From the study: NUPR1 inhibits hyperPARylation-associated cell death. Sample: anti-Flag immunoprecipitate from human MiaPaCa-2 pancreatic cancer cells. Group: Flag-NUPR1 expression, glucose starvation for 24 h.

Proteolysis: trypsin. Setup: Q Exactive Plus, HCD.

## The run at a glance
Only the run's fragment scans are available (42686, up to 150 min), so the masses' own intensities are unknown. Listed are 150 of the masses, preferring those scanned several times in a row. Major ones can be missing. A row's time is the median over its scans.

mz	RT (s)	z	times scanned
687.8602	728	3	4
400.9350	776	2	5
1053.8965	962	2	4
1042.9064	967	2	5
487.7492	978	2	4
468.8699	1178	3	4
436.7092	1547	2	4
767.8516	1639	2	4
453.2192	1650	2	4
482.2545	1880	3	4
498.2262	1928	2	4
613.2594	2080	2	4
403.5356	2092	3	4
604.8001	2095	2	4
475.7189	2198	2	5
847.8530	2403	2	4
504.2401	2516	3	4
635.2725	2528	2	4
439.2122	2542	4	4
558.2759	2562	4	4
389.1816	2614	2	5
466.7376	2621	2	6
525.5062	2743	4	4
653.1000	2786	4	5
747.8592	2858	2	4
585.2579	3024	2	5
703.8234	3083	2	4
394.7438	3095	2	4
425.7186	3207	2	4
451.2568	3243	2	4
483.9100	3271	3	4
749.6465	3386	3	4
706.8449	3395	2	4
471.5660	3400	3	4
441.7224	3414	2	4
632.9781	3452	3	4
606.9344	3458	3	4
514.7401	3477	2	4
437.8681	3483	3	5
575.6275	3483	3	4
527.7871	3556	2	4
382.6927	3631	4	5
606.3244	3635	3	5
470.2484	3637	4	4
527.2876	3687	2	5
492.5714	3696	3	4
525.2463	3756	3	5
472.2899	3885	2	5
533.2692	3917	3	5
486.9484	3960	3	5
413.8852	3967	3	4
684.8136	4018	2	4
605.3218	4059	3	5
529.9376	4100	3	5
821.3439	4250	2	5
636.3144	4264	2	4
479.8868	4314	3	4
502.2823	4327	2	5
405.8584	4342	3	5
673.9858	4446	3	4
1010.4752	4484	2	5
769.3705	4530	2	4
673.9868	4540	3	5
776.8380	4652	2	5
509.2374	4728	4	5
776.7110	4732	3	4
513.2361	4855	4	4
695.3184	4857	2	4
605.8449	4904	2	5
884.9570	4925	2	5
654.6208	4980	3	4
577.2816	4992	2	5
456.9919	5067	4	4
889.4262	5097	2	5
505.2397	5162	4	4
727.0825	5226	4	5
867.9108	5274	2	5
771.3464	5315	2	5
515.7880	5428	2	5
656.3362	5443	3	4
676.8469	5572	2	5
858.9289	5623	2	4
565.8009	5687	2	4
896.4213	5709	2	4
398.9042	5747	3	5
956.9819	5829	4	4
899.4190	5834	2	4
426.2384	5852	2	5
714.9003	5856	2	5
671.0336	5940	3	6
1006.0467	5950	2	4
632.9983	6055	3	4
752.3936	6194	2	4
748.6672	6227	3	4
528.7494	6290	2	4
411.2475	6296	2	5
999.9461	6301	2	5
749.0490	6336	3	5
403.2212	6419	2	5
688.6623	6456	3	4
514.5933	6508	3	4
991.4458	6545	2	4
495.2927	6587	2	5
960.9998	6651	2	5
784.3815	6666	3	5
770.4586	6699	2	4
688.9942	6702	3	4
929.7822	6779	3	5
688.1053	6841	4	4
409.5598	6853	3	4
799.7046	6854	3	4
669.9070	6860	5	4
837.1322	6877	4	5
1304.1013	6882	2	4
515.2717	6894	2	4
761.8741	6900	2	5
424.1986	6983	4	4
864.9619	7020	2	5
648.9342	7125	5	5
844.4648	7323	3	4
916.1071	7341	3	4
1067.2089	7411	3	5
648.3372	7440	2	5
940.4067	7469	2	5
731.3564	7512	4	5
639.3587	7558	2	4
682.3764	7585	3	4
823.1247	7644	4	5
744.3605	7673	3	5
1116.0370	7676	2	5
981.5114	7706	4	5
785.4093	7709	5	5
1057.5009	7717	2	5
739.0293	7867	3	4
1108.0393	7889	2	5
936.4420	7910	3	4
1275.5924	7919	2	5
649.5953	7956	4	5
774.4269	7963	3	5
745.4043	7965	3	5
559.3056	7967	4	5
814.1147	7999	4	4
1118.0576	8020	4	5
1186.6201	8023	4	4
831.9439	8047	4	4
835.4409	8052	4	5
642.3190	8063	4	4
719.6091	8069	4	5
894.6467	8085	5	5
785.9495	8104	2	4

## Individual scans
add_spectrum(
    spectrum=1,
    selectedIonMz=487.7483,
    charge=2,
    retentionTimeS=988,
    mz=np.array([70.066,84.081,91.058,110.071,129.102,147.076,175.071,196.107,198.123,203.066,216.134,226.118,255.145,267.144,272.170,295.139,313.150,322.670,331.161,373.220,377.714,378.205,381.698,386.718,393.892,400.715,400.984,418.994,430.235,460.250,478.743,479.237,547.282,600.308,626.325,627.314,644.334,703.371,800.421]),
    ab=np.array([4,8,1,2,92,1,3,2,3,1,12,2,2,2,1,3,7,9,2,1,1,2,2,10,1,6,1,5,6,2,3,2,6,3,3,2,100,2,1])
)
Ions assigned: 272.170 = y2+ +PR, 373.220 = y3+ +T, 460.250 = y4+ +S, 547.282 = y5+ +S, 644.334 = y6+ +P, 322.670 = y6++, 386.718 = y7++ +K, 430.235 = y8++ +S, 203.066 = b2+ +DS, 331.161 = b3+ +K, 255.145 = y2-NH3+, 626.325 = y6-H2O+, 627.314 = y6-NH3+, 377.714 = y7-H2O++, 378.205 = y7-NH3++, 313.150 = b3-H2O+, 175.071 = a2+, 478.743 = precursor-H2O++, 479.237 = precursor-NH3++, 198.123 = int(SK-H2O), 216.134 = int(SK), 70.066 = immonium P, 84.081 = immonium K-NH3
Candidate sequences:
1) DSKPSSTPR (99%)
Protein: Nucleophosmin (NPM1, P06748)

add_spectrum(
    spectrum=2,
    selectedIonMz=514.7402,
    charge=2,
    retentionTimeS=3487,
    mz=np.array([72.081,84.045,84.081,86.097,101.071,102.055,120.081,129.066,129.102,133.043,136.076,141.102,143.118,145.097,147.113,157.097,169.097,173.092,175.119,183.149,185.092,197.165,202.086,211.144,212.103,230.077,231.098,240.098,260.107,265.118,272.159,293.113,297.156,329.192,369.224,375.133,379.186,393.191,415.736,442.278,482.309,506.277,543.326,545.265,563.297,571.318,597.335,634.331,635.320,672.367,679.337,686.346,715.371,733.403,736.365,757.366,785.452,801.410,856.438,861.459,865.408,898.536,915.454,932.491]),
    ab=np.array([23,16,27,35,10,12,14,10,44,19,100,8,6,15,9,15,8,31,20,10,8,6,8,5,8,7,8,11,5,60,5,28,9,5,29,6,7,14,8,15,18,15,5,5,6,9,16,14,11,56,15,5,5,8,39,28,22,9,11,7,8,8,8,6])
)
Ions assigned: 175.119 = y1+ +R, 393.191 = y3+ +AM(+15.99), 506.277 = y4+ +L, 635.320 = y5+ +E, 736.365 = y6+ +T, 865.408 = y7+ +E, 293.113 = b2+ +YE, 329.192 = y3-CH4SO+, 442.278 = y4-CH4SO+, 571.318 = y5-CH4SO+, 672.367 = y6-CH4SO+, 801.410 = y7-CH4SO+, 265.118 = a2+, 84.045 = immonium E-H2O, 86.097 = immonium L/I, 102.055 = immonium E, 136.076 = immonium Y
Candidate sequences:
1) YETELAM(+15.99)R (98%)
Protein: Keratin, type I cytoskeletal 18 (KRT18, P05783) (or a close relative)
Likely co-fragmented peptide: TAVC(+57.02)DIPPR/2 at m/z 514.76, with 173.092 = b2+, 272.159 = b3+, 369.224 = y3+, 482.309 = y4+, 597.335 = y5+, 757.366 = y6+, 856.438 = y7+

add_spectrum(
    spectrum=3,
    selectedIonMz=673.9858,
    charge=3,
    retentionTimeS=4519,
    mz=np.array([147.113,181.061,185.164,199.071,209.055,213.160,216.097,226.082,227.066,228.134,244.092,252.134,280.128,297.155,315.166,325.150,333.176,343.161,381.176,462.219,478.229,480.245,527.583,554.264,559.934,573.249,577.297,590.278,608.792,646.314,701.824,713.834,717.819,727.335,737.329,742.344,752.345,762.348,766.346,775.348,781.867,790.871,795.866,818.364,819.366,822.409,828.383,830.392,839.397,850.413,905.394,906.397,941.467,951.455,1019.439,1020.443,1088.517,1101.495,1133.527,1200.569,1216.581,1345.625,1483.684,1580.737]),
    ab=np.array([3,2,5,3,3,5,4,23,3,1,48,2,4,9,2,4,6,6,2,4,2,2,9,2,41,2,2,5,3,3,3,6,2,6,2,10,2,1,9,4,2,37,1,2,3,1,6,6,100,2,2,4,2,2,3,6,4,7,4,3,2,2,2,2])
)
Ions assigned: 147.113 = y1+ +K, 333.176 = y3+ +GE, 462.219 = y4+ +E, 590.278 = y5+ +Q, 727.335 = y6+ +H, 828.383 = y7+ +T, 941.467 = y8+ +I, 1101.495 = y9+ +C(+57.02), 1200.569 = y10+ +V, 713.834 = y12++ +PE, 1483.684 = y13+ +G, 742.344 = y13++, 1580.737 = y14+ +P, 790.871 = y14++, 839.397 = y15++ +P, 559.934 = y15+++, 244.092 = b2+ +EN, 343.161 = b3+ +V, 573.249 = y5-NH3+, 781.867 = y14-H2O++, 830.392 = y15-H2O++, 226.082 = b2-H2O+, 227.066 = b2-NH3+, 325.150 = b3-H2O+, 216.097 = a2+, 315.166 = a3+, 252.134 = int(PPG), 381.176 = int(PGPE), 478.229 = int(PPGPE), 480.245 = int(PGPEV), 577.297 = int(PPGPEV)
Candidate sequences:
1) ENVPPGPEVC(+57.02)ITHQEGEK (99%)
Protein: LIM domain and actin-binding protein 1 (LIMA1, Q9UHB6)

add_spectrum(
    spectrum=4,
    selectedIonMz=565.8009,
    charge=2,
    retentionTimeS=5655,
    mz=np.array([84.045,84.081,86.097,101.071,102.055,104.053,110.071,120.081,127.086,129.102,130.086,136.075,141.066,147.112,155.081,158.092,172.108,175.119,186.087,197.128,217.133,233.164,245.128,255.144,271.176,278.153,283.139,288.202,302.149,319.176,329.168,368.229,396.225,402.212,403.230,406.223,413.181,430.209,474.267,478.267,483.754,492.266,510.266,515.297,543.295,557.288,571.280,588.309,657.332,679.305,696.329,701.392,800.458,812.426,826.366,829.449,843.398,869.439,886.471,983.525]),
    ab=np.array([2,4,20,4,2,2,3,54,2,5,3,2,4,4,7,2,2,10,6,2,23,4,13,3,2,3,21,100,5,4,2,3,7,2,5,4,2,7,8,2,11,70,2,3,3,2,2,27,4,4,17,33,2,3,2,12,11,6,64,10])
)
Ions assigned: 175.119 = y1+ +R, 288.202 = y2+ +L, 403.230 = y3+ +D, 474.267 = y4+ +A, 588.309 = y5+ +N, 701.392 = y6+ +L, 829.449 = y7+ +Q, 886.471 = y8+ +G, 983.525 = y9+ +P, 492.266 = y9++, 245.128 = b2+ +FP, 302.149 = b3+ +G, 430.209 = b4+ +Q, 543.295 = b5+ +L, 657.332 = b6+ +N, 843.398 = b8+ +AD, 158.092 = y1-NH3+, 271.176 = y2-NH3+, 571.280 = y5-NH3+, 812.426 = y7-NH3+, 406.223 = y7-H2O++, 869.439 = y8-NH3+, 483.754 = y9-NH3++, 413.181 = b4-NH3+, 826.366 = b8-NH3+, 217.133 = a2+, 402.212 = a4+, 515.297 = a5+, 557.288 = precursor-NH3++, 127.086 = int(PG-CO), 155.081 = int(PG), 186.087 = int(GQ), 283.139 = int(PGQ), 396.225 = int(PGQL), 510.266 = int(PGQLN), 84.045 = immonium Q-NH3, 86.097 = immonium L/I, 101.071 = immonium Q, 120.081 = immonium F
Candidate sequences:
1) FPGQLNADLR (99%)
Protein: Tubulin beta-4B chain (TUBB4B, P68371) (or a close relative)

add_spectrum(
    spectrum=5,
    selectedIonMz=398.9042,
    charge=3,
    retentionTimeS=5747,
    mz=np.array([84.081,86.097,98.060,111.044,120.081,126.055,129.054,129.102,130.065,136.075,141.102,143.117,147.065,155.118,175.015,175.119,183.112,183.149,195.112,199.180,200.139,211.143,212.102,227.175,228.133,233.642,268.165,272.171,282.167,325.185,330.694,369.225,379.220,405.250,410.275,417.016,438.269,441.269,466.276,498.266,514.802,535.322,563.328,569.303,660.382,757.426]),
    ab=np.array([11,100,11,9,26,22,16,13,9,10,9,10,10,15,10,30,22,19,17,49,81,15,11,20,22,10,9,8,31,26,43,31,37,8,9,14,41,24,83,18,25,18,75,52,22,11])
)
Ions assigned: 175.119 = y1+ +R, 272.171 = y2+ +P, 369.225 = y3+ +P, 466.276 = y4+ +P, 233.642 = y4++, 563.328 = y5+ +P, 282.167 = y5++, 660.382 = y6+ +P, 330.694 = y6++, 757.426 = y7+ +P, 379.220 = y7++, 228.133 = b2+ +NL, 325.185 = b3+ +P, 438.269 = b4+ +L, 535.322 = b5+ +P, 200.139 = a2+, 410.275 = a4+, 183.149 = int(LP-CO), 195.112 = int(PP), 211.143 = int(LP), 405.250 = int(PLPP), 86.097 = immonium L/I
Candidate sequences:
1) NLPLPPPPPPR (99%)
Protein: Heterogeneous nuclear ribonucleoprotein K (HNRNPK, P61978)

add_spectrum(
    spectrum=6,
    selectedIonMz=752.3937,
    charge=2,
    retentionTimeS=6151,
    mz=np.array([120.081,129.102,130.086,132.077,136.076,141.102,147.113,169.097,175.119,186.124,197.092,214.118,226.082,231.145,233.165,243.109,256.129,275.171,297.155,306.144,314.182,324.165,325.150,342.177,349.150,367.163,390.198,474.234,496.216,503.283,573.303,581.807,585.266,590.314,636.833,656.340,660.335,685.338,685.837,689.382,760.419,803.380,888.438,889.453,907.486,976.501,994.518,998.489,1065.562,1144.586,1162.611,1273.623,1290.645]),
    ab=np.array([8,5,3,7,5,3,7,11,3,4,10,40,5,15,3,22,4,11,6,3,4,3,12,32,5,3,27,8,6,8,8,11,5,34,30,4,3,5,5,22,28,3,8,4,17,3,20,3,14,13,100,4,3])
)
Ions assigned: 147.113 = y1+ +K, 275.171 = y3+ +GA, 390.198 = y4+ +N(+0.98), 503.283 = y5+ +L, 590.314 = y6+ +S, 689.382 = y7+ +V, 760.419 = y8+ +A, 907.486 = y9+ +F, 994.518 = y10+ +S, 1065.562 = y11+ +A, 1162.611 = y12+ +P, 581.807 = y12++, 214.118 = b2+ +VN, 342.177 = b3+ +Q, 129.102 = y1-H2O+, 130.086 = y1-NH3+, 976.501 = y10-H2O+, 636.833 = y13-H2O++, 197.092 = b2-NH3+, 324.165 = b3-H2O+, 325.150 = b3-NH3+, 186.124 = a2+, 314.182 = a3+, 141.102 = int(PA-CO), 169.097 = int(PA), 243.109 = int(NQ), 256.129 = int(PAS), 297.155 = int(QPA), 306.144 = int(ASF), 474.234 = int(PASFA), 573.303 = int(PASFAV), 120.081 = immonium F
Candidate sequences:
1) VNQPASFAVSLN(+0.98)GAK (99%)
Protein: Filamin-A (FLNA, P21333)

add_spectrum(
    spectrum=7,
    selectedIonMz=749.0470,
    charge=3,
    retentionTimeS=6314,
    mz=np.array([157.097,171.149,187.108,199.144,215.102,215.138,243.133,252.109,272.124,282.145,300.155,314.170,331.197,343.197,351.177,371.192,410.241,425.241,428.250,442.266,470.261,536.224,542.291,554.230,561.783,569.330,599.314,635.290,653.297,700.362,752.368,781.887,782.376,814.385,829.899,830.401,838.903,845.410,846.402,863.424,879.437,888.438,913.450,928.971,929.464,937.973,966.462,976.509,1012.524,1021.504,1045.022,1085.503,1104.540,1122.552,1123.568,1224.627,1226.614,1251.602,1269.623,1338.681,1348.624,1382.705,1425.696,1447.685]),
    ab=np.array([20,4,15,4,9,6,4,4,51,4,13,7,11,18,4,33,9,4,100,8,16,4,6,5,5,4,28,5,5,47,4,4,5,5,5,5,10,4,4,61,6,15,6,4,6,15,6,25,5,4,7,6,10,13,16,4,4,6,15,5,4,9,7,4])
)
Ions assigned: 331.197 = y3+ +PSK, 428.250 = y4+ +P, 542.291 = y5+ +N, 599.314 = y6+ +G, 700.362 = y7+ +T, 863.424 = y8+ +Y, 976.509 = y9+ +L, 1123.568 = y10+ +F, 1224.627 = y11+ +T, 1425.696 = y13+ +SN, 781.887 = y14++ +H, 838.903 = y16++ +GG, 888.438 = y17++ +V, 937.973 = y18++ +V, 1045.022 = y20++ +DV, 157.097 = b2+ +GV, 272.124 = b3+ +D, 371.192 = b4+ +V, 470.261 = b5+ +V, 569.330 = b6+ +V, 1021.504 = b11+, 1122.552 = b12+ +T, 561.783 = b12++, 1269.623 = b13+ +F, 1382.705 = b14+ +L, 314.170 = y3-NH3+, 410.241 = y4-H2O+, 845.410 = y8-H2O+, 846.402 = y8-NH3+, 829.899 = y16-H2O++, 879.437 = y17-H2O++, 928.971 = y18-H2O++, 929.464 = y18-NH3++, 1104.540 = b12-H2O+, 1251.602 = b13-H2O+, 343.197 = a4+, 442.266 = a5+, 171.149 = int(VV-CO), 187.108 = int(VD-CO), 199.144 = int(VV), 215.102 = int(VD), 252.109 = int(GGH), 282.145 = int(PPS), 351.177 = int(VGGH), 830.401 = y16-H2O++ isotope
Candidate sequences:
1) GVDVVVGGHSNTFLYTGNPPSK (99%)
Protein: 5'-nucleotidase (NT5E, P21589)

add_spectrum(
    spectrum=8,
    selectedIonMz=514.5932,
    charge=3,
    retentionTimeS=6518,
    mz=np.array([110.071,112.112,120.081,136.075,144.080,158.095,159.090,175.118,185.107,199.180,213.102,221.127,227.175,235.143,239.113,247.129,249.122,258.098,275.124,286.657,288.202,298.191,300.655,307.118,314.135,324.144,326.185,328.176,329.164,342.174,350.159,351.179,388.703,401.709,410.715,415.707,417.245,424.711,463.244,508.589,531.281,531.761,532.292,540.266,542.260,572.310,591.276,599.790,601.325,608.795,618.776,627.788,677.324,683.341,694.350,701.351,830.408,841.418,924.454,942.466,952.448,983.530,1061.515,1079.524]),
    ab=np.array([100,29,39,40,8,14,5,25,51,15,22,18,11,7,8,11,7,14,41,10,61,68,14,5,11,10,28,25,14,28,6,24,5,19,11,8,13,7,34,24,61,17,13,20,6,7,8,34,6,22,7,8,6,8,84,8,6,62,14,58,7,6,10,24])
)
Ions assigned: 175.118 = y1+ +R, 288.202 = y2+ +L, 417.245 = y3+ +E, 694.350 = y5+ +YN, 841.418 = y6+ +F, 942.466 = y7+ +T, 1079.524 = y8+ +H, 540.266 = y8++, 424.711 = b6++, 677.324 = y5-NH3+, 924.454 = y7-H2O+, 1061.515 = y8-H2O+, 618.776 = b9-H2O++, 508.589 = precursor-H2O+++, 221.127 = int(TF-CO), 239.113 = int(HT), 249.122 = int(TF), 110.071 = immonium H, 120.081 = immonium F, 136.075 = immonium Y, 159.090 = immonium W
Candidate sequences:
1) IWYHTFYNELR (90%)
Protein: Beta-actin-like protein 2 (ACTBL2, Q562R1)

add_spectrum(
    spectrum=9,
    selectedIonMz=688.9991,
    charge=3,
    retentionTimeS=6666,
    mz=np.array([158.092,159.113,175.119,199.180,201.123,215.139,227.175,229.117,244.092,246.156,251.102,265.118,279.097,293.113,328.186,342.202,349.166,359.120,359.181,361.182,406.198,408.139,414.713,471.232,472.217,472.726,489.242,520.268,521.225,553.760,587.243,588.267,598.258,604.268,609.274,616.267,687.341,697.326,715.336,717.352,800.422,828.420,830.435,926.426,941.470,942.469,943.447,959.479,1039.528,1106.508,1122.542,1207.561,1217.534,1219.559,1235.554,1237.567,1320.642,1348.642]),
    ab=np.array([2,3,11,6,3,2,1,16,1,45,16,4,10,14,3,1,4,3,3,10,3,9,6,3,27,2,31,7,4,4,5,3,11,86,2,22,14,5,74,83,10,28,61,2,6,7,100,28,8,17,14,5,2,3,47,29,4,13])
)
Ions assigned: 175.119 = y1+ +R, 246.156 = y2+ +A, 361.182 = y3+ +D, 489.242 = y4+ +Q, 604.268 = y5+ +D, 717.352 = y6+ +I, 359.181 = y6++, 830.435 = y7+ +L, 959.479 = y8+ +E, 1122.542 = y9+ +Y, 1237.567 = y10+ +D, 472.217 = b4+, 616.267 = b6+ +GS, 715.336 = b7+ +V, 828.420 = b8+ +I, 414.713 = b8++, 943.447 = b9+ +D, 1106.508 = b10+ +Y, 553.760 = b10++, 1235.554 = b11+ +E, 1348.642 = b12+ +L, 158.092 = y1-NH3+, 471.232 = y4-H2O+, 587.243 = y5-NH3+, 941.470 = y8-H2O+, 1219.559 = y10-H2O+, 598.258 = b6-H2O+, 697.326 = b7-H2O+, 349.166 = b7-H2O++, 406.198 = b8-NH3++, 926.426 = b9-NH3+, 1217.534 = b11-H2O+, 609.274 = b11-H2O++, 687.341 = a7+, 800.422 = a8+, 1207.561 = a11+, 1320.642 = a12+, 199.180 = int(LI-CO), 201.123 = int(ID-CO), 227.175 = int(LI), 229.117 = int(ID), 244.092 = int(DQ), 251.102 = int(DY-CO), 265.118 = int(YE-CO), 279.097 = int(DY), 293.113 = int(YE), 328.186 = int(VID), 342.202 = int(LID), 359.120 = int(DQD), 408.139 = int(DYE), 521.225 = int(IDYE), 942.469 = y8-H2O+ isotope
Candidate sequences:
1) RAEDGSVIDYELIDQDAR (99%)
Protein: Annexin A2 (ANXA2, P07355)

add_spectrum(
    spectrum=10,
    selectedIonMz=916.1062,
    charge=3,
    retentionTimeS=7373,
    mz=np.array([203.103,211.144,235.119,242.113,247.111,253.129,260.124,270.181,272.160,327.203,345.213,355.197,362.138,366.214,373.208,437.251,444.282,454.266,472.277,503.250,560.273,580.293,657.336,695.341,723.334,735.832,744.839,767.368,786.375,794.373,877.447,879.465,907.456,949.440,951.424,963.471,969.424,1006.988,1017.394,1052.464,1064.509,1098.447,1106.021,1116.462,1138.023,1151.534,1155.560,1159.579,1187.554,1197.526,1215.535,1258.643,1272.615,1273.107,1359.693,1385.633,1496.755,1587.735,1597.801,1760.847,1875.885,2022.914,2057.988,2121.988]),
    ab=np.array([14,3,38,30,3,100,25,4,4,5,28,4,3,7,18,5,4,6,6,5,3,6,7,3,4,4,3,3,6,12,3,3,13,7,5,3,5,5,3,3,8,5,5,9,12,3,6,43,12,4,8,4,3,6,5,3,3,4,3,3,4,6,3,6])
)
Ions assigned: 253.129 = y2+ +PH, 366.214 = y3+ +L, 437.251 = y4+ +A, 657.336 = y6+ +GY, 786.375 = y7+ +E, 949.440 = y8+ +Y, 1159.579 = y10+ +PI, 580.293 = y10++, 1258.643 = y11+ +V, 1359.693 = y12+ +T, 1496.755 = y13+ +H, 1597.801 = y14+ +T, 877.447 = y16++ +GV, 963.471 = y18++ +GD, 1006.988 = y19++ +S, 1064.509 = y20++ +D, 1138.023 = y21++ +M(+15.99), 1187.554 = y22++ +V, 1272.615 = y24++ +GI, 203.103 = b2+ +TT, 260.124 = b3+ +G, 373.208 = b4+ +I, 472.277 = b5+ +V, 744.839 = b15++, 1587.735 = b16+ +V, 794.373 = b16++, 235.119 = y2-H2O+, 1106.021 = y21-CH4SO++, 1155.560 = y22-CH4SO++, 242.113 = b3-H2O+, 355.197 = b4-H2O+, 454.266 = b5-H2O+, 735.832 = b15-H2O++, 345.213 = a4+, 444.282 = a5+, 211.144 = int(PI), 247.111 = int(VM(+15.99)), 270.181 = int(GIV), 272.160 = int(TGI), 362.138 = int(VM(+15.99)D), 503.250 = int(PIYE), 560.273 = int(PIYEG), 723.334 = int(PIYEGY), 1273.107 = y24++ isotope
Candidate sequences:
1) TTGIVM(+15.99)DSGDGVTHTVPIYEGYALPH (99%)
Protein: Actin, cytoplasmic 1 (ACTB, P60709) (or a close relative)

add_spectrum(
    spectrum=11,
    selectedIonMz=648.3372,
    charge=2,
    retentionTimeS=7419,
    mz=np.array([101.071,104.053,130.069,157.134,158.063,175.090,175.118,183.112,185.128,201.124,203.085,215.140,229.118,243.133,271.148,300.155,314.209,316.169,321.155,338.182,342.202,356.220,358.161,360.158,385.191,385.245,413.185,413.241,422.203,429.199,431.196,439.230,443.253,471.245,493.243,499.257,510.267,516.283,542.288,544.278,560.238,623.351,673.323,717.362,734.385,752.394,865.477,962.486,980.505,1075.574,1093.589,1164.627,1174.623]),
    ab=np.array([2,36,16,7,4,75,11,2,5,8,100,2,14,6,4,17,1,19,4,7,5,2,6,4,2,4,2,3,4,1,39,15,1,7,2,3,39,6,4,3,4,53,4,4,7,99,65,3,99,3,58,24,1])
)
Ions assigned: 175.118 = y1+ +R, 338.182 = y2+ +Y, 439.230 = y3+ +T, 510.267 = y4+ +A, 623.351 = y5+ +I, 752.394 = y6+ +E, 865.477 = y7+ +I, 980.505 = y8+ +D, 1093.589 = y9+ +L, 1164.627 = y10+ +A, 203.085 = b2+ +MA, 316.169 = b3+ +L, 431.196 = b4+ +D, 544.278 = b5+ +I, 673.323 = b6+ +E, 321.155 = y2-NH3+, 422.203 = y3-NH3+, 493.243 = y4-NH3+, 734.385 = y6-H2O+, 962.486 = y8-H2O+, 1075.574 = y9-H2O+, 413.185 = b4-H2O+, 175.090 = a2+, 516.283 = a5+, 157.134 = int(AL-CO), 185.128 = int(AL), 201.124 = int(LD-CO), 215.140 = int(IE-CO), 229.118 = int(LD), 243.133 = int(IE), 300.155 = int(ALD), 342.202 = int(LDI), 356.220 = int(IEI), 358.161 = int(DIE), 413.241 = int(ALDI), 471.245 = int(LDIE), 104.053 = immonium M
Candidate sequences:
1) MALDIEIATYR (99%)
Protein: Vimentin (VIM, P08670) (or a close relative)

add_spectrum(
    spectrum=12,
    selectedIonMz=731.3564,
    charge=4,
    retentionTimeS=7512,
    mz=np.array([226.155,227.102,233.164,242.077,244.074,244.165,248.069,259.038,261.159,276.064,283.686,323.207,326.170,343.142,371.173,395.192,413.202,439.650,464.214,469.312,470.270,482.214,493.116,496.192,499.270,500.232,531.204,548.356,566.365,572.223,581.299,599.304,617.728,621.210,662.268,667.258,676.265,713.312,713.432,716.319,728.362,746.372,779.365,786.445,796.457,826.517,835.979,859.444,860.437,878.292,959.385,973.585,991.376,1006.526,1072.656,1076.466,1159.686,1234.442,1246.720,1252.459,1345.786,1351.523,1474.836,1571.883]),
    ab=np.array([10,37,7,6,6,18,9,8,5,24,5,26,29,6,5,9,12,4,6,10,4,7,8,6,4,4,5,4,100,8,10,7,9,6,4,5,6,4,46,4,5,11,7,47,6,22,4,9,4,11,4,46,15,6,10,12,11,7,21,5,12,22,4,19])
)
Ions assigned: 244.165 = y2+ +PK, 469.312 = y4+ +PK, 566.365 = y5+ +P, 283.686 = y5++, 713.432 = y6+ +F, 826.517 = y7+ +I, 973.585 = y8+ +F, 1072.656 = y9+ +V, 1159.686 = y10+ +S, 1246.720 = y11+ +S, 1345.786 = y12+ +V, 1474.836 = y13+ +E, 1571.883 = y14+ +P, 786.445 = y14++, 835.979 = y15++ +V, 276.064 = b2+ +DC(+57.02), 493.116 = b4+ +GC(+57.02), 621.210 = b5+ +K, 878.292 = b7+ +PC(+57.02), 439.650 = b7++, 991.376 = b8+ +I, 496.192 = b8++, 1252.459 = b10+ +C(+57.02)T, 1351.523 = b11+ +V, 676.265 = b11++, 226.155 = y2-H2O+, 1234.442 = b10-H2O+, 617.728 = b10-H2O++, 667.258 = b11-H2O++, 248.069 = a2+, 227.102 = int(PE), 233.164 = int(FI-CO), 261.159 = int(FI), 323.207 = int(PPK), 326.170 = int(VPE), 371.173 = int(PC(+57.02)I), 413.202 = int(PEVS), 499.270 = int(KPC(+57.02)I), 500.232 = int(PEVSS), 531.204 = int(PC(+57.02)IC(+57.02)), 599.304 = int(PEVSSV)
Candidate sequences:
1) DC(+57.02)GC(+57.02)KPC(+57.02)IC(+57.02)TVPEVSSVFIFPPKPK (99%)

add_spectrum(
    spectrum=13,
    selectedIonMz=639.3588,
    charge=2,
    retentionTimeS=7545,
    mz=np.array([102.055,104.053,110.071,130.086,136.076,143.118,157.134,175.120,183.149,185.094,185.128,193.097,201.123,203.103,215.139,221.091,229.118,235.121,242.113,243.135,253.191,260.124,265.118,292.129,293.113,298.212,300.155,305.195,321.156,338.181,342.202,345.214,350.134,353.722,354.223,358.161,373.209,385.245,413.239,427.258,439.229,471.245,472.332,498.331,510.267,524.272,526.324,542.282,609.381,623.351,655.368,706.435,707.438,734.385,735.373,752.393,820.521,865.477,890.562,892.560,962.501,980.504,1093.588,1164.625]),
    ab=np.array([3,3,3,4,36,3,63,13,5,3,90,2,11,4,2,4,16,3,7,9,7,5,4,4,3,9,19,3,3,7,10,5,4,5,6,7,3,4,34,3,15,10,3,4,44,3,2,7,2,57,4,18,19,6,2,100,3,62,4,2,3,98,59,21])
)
Ions assigned: 175.120 = y1+ +R, 338.181 = y2+ +Y, 439.229 = y3+ +T, 510.267 = y4+ +A, 623.351 = y5+ +I, 752.393 = y6+ +E, 865.477 = y7+ +I, 980.504 = y8+ +D, 1093.588 = y9+ +L, 1164.625 = y10+ +A, 185.128 = b2+ +LA, 298.212 = b3+ +L, 413.239 = b4+ +D, 526.324 = b5+ +I, 655.368 = b6+ +E, 321.156 = y2-NH3+, 734.385 = y6-H2O+, 735.373 = y6-NH3+, 962.501 = y8-H2O+, 157.134 = a2+, 385.245 = a4+, 498.331 = a5+, 201.123 = int(LD-CO), 215.139 = int(IE-CO), 229.118 = int(LD), 243.135 = int(IE), 265.118 = int(TY), 300.155 = int(ALD), 342.202 = int(LDI), 358.161 = int(DIE), 427.258 = int(IEIA), 471.245 = int(LDIE), 102.055 = immonium E, 136.076 = immonium Y
Candidate sequences:
1) LALDIEIATYR (50%)
2) LALDLEIATYR (50%)
Protein: Keratin, type II cytoskeletal 8 (KRT8, P05787) (or a close relative)

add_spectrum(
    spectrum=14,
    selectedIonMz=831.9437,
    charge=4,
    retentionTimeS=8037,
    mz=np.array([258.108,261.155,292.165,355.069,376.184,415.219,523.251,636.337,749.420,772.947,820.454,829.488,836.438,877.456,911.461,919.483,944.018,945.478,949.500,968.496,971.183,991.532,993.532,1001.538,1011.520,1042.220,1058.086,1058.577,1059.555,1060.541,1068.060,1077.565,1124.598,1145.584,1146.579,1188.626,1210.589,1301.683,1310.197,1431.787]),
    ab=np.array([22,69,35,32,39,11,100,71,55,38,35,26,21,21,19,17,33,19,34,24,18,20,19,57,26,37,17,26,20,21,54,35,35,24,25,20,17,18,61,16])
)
Ions assigned: 261.155 = y2+ +NK, 376.184 = y3+ +D, 523.251 = y4+ +F, 636.337 = y5+ +I, 749.420 = y6+ +L, 820.454 = y7+ +A, 949.500 = y8+ +E, 1077.565 = y9+ +Q, 1431.787 = y12+ +QLI, 1310.197 = y22++, 1042.220 = y26+++, 415.219 = b4+, 1145.584 = b10+, 1011.520 = b17++, 1068.060 = b18++ +L, 1124.598 = b19++ +I, 1188.626 = b20++ +Q, 1059.555 = y9-H2O+, 1060.541 = y9-NH3+, 968.496 = y16-H2O++, 1301.683 = y22-NH3++, 258.108 = int(EQ), 292.165 = int(YK), 1146.579 = b10+ isotope
Candidate sequences:
1) SIVDYKPNLDLLEQQHQLIQEALIFDNK (99%)
Protein: Alpha-actinin-4 (ACTN4, O43707)

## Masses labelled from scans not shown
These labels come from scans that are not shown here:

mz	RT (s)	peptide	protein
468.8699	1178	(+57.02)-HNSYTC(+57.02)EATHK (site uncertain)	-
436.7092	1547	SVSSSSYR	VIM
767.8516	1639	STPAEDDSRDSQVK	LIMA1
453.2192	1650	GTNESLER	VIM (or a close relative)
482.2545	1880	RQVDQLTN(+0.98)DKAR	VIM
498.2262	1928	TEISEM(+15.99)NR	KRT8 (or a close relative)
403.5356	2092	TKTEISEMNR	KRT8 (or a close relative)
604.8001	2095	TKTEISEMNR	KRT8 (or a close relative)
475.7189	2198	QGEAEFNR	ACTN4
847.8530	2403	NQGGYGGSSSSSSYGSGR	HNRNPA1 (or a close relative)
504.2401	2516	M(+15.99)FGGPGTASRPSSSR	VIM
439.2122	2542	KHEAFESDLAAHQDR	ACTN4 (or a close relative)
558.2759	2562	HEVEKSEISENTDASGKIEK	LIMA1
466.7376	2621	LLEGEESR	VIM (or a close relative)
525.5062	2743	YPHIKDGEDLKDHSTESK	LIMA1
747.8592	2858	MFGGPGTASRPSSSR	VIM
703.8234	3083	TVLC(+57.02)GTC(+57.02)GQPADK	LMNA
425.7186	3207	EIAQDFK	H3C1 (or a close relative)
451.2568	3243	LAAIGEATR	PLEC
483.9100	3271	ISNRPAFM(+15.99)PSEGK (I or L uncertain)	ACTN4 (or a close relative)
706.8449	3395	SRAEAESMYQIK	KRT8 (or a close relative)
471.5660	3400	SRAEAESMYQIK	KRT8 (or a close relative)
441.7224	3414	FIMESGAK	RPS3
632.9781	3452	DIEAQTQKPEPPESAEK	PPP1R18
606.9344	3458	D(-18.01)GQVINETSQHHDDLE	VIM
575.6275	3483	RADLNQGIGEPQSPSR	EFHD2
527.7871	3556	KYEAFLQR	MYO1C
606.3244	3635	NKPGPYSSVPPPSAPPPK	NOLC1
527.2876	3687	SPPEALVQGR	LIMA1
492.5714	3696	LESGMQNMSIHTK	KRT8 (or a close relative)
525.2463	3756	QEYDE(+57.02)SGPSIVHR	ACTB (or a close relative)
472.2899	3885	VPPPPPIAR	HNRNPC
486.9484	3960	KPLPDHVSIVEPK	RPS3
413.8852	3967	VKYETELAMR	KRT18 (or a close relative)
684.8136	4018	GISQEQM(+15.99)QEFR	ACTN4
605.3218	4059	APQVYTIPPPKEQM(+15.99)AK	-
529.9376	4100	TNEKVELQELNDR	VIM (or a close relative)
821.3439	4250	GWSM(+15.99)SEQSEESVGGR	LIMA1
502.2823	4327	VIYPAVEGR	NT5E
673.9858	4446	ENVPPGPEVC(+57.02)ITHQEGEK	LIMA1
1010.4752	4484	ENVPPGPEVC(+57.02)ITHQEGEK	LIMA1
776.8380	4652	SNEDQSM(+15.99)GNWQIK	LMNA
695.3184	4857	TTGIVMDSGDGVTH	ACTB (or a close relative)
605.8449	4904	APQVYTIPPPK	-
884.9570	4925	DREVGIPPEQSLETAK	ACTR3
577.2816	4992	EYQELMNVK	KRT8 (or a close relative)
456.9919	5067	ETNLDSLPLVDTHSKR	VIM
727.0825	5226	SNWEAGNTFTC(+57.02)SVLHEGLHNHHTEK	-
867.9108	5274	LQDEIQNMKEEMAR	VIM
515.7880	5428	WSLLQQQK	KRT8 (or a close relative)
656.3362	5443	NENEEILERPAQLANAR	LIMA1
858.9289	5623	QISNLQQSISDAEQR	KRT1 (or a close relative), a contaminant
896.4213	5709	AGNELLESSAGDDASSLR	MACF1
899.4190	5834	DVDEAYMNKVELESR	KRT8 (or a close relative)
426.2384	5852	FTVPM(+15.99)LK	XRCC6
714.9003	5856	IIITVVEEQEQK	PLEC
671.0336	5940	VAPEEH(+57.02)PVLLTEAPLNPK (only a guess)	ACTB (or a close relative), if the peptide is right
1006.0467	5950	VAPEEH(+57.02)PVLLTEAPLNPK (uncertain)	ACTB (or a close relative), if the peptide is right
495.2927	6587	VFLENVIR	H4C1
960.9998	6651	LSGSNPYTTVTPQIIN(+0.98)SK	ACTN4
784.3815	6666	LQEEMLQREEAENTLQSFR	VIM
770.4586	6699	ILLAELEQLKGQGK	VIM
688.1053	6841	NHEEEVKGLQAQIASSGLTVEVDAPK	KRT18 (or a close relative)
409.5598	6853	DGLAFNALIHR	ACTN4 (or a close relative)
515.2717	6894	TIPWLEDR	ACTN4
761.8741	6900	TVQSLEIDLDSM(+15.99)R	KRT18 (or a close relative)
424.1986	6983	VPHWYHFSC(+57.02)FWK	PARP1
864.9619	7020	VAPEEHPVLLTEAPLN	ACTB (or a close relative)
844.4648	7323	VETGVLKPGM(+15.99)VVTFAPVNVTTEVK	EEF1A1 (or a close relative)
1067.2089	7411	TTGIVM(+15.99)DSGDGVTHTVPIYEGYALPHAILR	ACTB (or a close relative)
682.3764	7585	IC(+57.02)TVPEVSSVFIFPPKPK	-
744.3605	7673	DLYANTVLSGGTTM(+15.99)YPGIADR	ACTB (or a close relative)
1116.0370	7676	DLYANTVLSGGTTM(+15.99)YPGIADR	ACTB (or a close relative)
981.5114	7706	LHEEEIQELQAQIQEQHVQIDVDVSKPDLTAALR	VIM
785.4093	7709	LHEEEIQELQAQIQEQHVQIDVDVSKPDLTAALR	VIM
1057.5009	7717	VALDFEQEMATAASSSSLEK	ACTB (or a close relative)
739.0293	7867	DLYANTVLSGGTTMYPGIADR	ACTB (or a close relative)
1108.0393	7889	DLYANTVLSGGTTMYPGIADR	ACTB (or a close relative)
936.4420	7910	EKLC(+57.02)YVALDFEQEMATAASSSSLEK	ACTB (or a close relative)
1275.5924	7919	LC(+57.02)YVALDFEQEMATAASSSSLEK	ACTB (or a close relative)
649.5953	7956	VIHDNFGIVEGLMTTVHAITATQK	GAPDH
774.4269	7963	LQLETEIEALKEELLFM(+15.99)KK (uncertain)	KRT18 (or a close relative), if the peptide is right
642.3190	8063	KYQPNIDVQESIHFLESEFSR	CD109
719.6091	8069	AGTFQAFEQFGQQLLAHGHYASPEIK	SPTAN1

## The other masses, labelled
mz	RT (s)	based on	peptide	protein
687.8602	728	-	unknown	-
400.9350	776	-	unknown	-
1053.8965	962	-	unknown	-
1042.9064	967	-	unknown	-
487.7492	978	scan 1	DSKPSSTPR	NPM1
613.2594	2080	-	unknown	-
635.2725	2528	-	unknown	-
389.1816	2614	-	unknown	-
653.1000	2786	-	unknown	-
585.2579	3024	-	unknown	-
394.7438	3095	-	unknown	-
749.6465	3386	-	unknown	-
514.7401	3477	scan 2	YETELAM(+15.99)R	KRT18 (or a close relative)
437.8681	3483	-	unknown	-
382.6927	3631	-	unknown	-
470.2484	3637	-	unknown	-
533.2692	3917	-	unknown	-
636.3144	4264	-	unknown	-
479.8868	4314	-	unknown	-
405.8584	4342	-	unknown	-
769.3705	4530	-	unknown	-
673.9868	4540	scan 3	ENVPPGPEVC(+57.02)ITHQEGEK	LIMA1
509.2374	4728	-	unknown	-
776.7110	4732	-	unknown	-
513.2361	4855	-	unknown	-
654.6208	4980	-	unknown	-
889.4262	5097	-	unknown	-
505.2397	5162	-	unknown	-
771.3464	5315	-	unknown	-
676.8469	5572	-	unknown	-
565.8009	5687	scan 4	FPGQLNADLR	TUBB4B (or a close relative)
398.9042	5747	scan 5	NLPLPPPPPPR	HNRNPK
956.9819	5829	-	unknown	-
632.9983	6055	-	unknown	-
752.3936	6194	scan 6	VNQPASFAVSLN(+0.98)GAK	FLNA
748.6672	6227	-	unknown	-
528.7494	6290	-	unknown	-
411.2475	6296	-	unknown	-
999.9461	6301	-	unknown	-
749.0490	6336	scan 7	GVDVVVGGHSNTFLYTGNPPSK	NT5E
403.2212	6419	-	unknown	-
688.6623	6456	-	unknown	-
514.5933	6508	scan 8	IWYHTFYNELR	ACTBL2
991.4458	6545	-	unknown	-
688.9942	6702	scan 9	RAEDGSVIDYELIDQDAR	ANXA2
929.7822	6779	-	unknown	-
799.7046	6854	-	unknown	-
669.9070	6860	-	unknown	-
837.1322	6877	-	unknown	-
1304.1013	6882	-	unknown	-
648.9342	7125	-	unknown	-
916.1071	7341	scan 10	TTGIVM(+15.99)DSGDGVTHTVPIYEGYALPH	ACTB (or a close relative)
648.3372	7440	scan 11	MALDIEIATYR	VIM (or a close relative)
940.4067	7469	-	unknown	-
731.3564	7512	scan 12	DC(+57.02)GC(+57.02)KPC(+57.02)IC(+57.02)TVPEVSSVFIFPPKPK	-
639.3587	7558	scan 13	LALDIEIATYR (I or L uncertain)	KRT8 (or a close relative)
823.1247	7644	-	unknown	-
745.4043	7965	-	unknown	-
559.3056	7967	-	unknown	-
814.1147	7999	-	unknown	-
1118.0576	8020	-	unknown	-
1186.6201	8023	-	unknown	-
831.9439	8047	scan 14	SIVDYKPNLDLLEQQHQLIQEALIFDNK	ACTN4
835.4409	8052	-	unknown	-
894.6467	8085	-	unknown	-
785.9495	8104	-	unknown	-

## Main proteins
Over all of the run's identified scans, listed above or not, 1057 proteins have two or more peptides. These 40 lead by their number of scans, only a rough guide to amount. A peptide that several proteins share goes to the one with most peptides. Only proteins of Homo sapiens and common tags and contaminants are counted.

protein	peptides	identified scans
Actin, cytoplasmic 1 (ACTB, P60709)	112	1519
Vimentin (VIM, P08670)	102	1216
Plectin (PLEC, Q15149)	279	487
Keratin, type II cytoskeletal 8 (KRT8, P05787)	56	406
Alpha-actinin-4 (ACTN4, O43707)	78	338
Keratin, type I cytoskeletal 18 (KRT18, P05783)	49	309
Unconventional myosin-XVIIIa (MYO18A, Q92614)	120	250
LIM domain and actin-binding protein 1 (LIMA1, Q9UHB6)	79	250
Spectrin alpha chain, non-erythrocytic 1 (SPTAN1, Q13813)	141	219
Filamin-B (FLNB, O75369)	119	202
Spectrin beta chain, non-erythrocytic 1 (SPTBN1, Q01082)	115	197
DNA-dependent protein kinase catalytic subunit (PRKDC, P78527)	123	169
Prelamin-A/C (LMNA, P02545)	57	164
Filamin-A (FLNA, P21333)	98	163
Drebrin (DBN1, Q16643)	36	137
Poly [ADP-ribose] polymerase 1 (PARP1, P09874)	61	131
Clathrin heavy chain 1 (CLTC, Q00610)	62	116
5'-nucleotidase (NT5E, P21589)	31	105
Heat shock cognate 71 kDa protein (HSPA8, P11142)	37	99
F-actin-capping protein subunit beta (CAPZB, P47756)	27	94
Supervillin (SVIL, O95425)	70	93
Unconventional myosin-Ic (MYO1C, O00159)	49	93
Neuroblast differentiation-associated protein AHNAK (AHNAK, Q09666)	77	91
X-ray repair cross-complementing protein 6 (XRCC6, P12956)	40	86
Keratin, type II cytoskeletal 1 (KRT1, P04264), a common contaminant	35	82
Nucleoprotein TPR (TPR, P12270)	66	79
Alpha-actinin-1 (ACTN1, P12814)	36	77
Src substrate cortactin (CTTN, Q14247)	38	76
Myoferlin (MYOF, Q9NZM1)	59	69
Heterogeneous nuclear ribonucleoproteins A2/B1 (HNRNPA2B1, P22626)	27	69
Elongation factor 1-alpha 1 (EEF1A1, P68104) (or a close relative)	22	69
Pre-mRNA-processing-splicing factor 8 (PRPF8, Q6P2Q9)	53	68
Protein phosphatase 1 regulatory subunit 12A (PPP1R12A, O14974)	46	67
CD109 antigen (CD109, Q6YHK3)	35	65
Keratin, type I cytoskeletal 9 (KRT9, P35527), a common contaminant	28	64
Keratin, type I cytoskeletal 19 (KRT19, P08727)	30	63
Tubulin beta-4B chain (TUBB4B, P68371)	22	61
Lamin-B1 (LMNB1, P20700)	36	60
U5 small nuclear ribonucleoprotein 200 kDa helicase (SNRNP200, O75643)	50	59
Polyadenylate-binding protein 1 (PABPC1, P11940)	30	59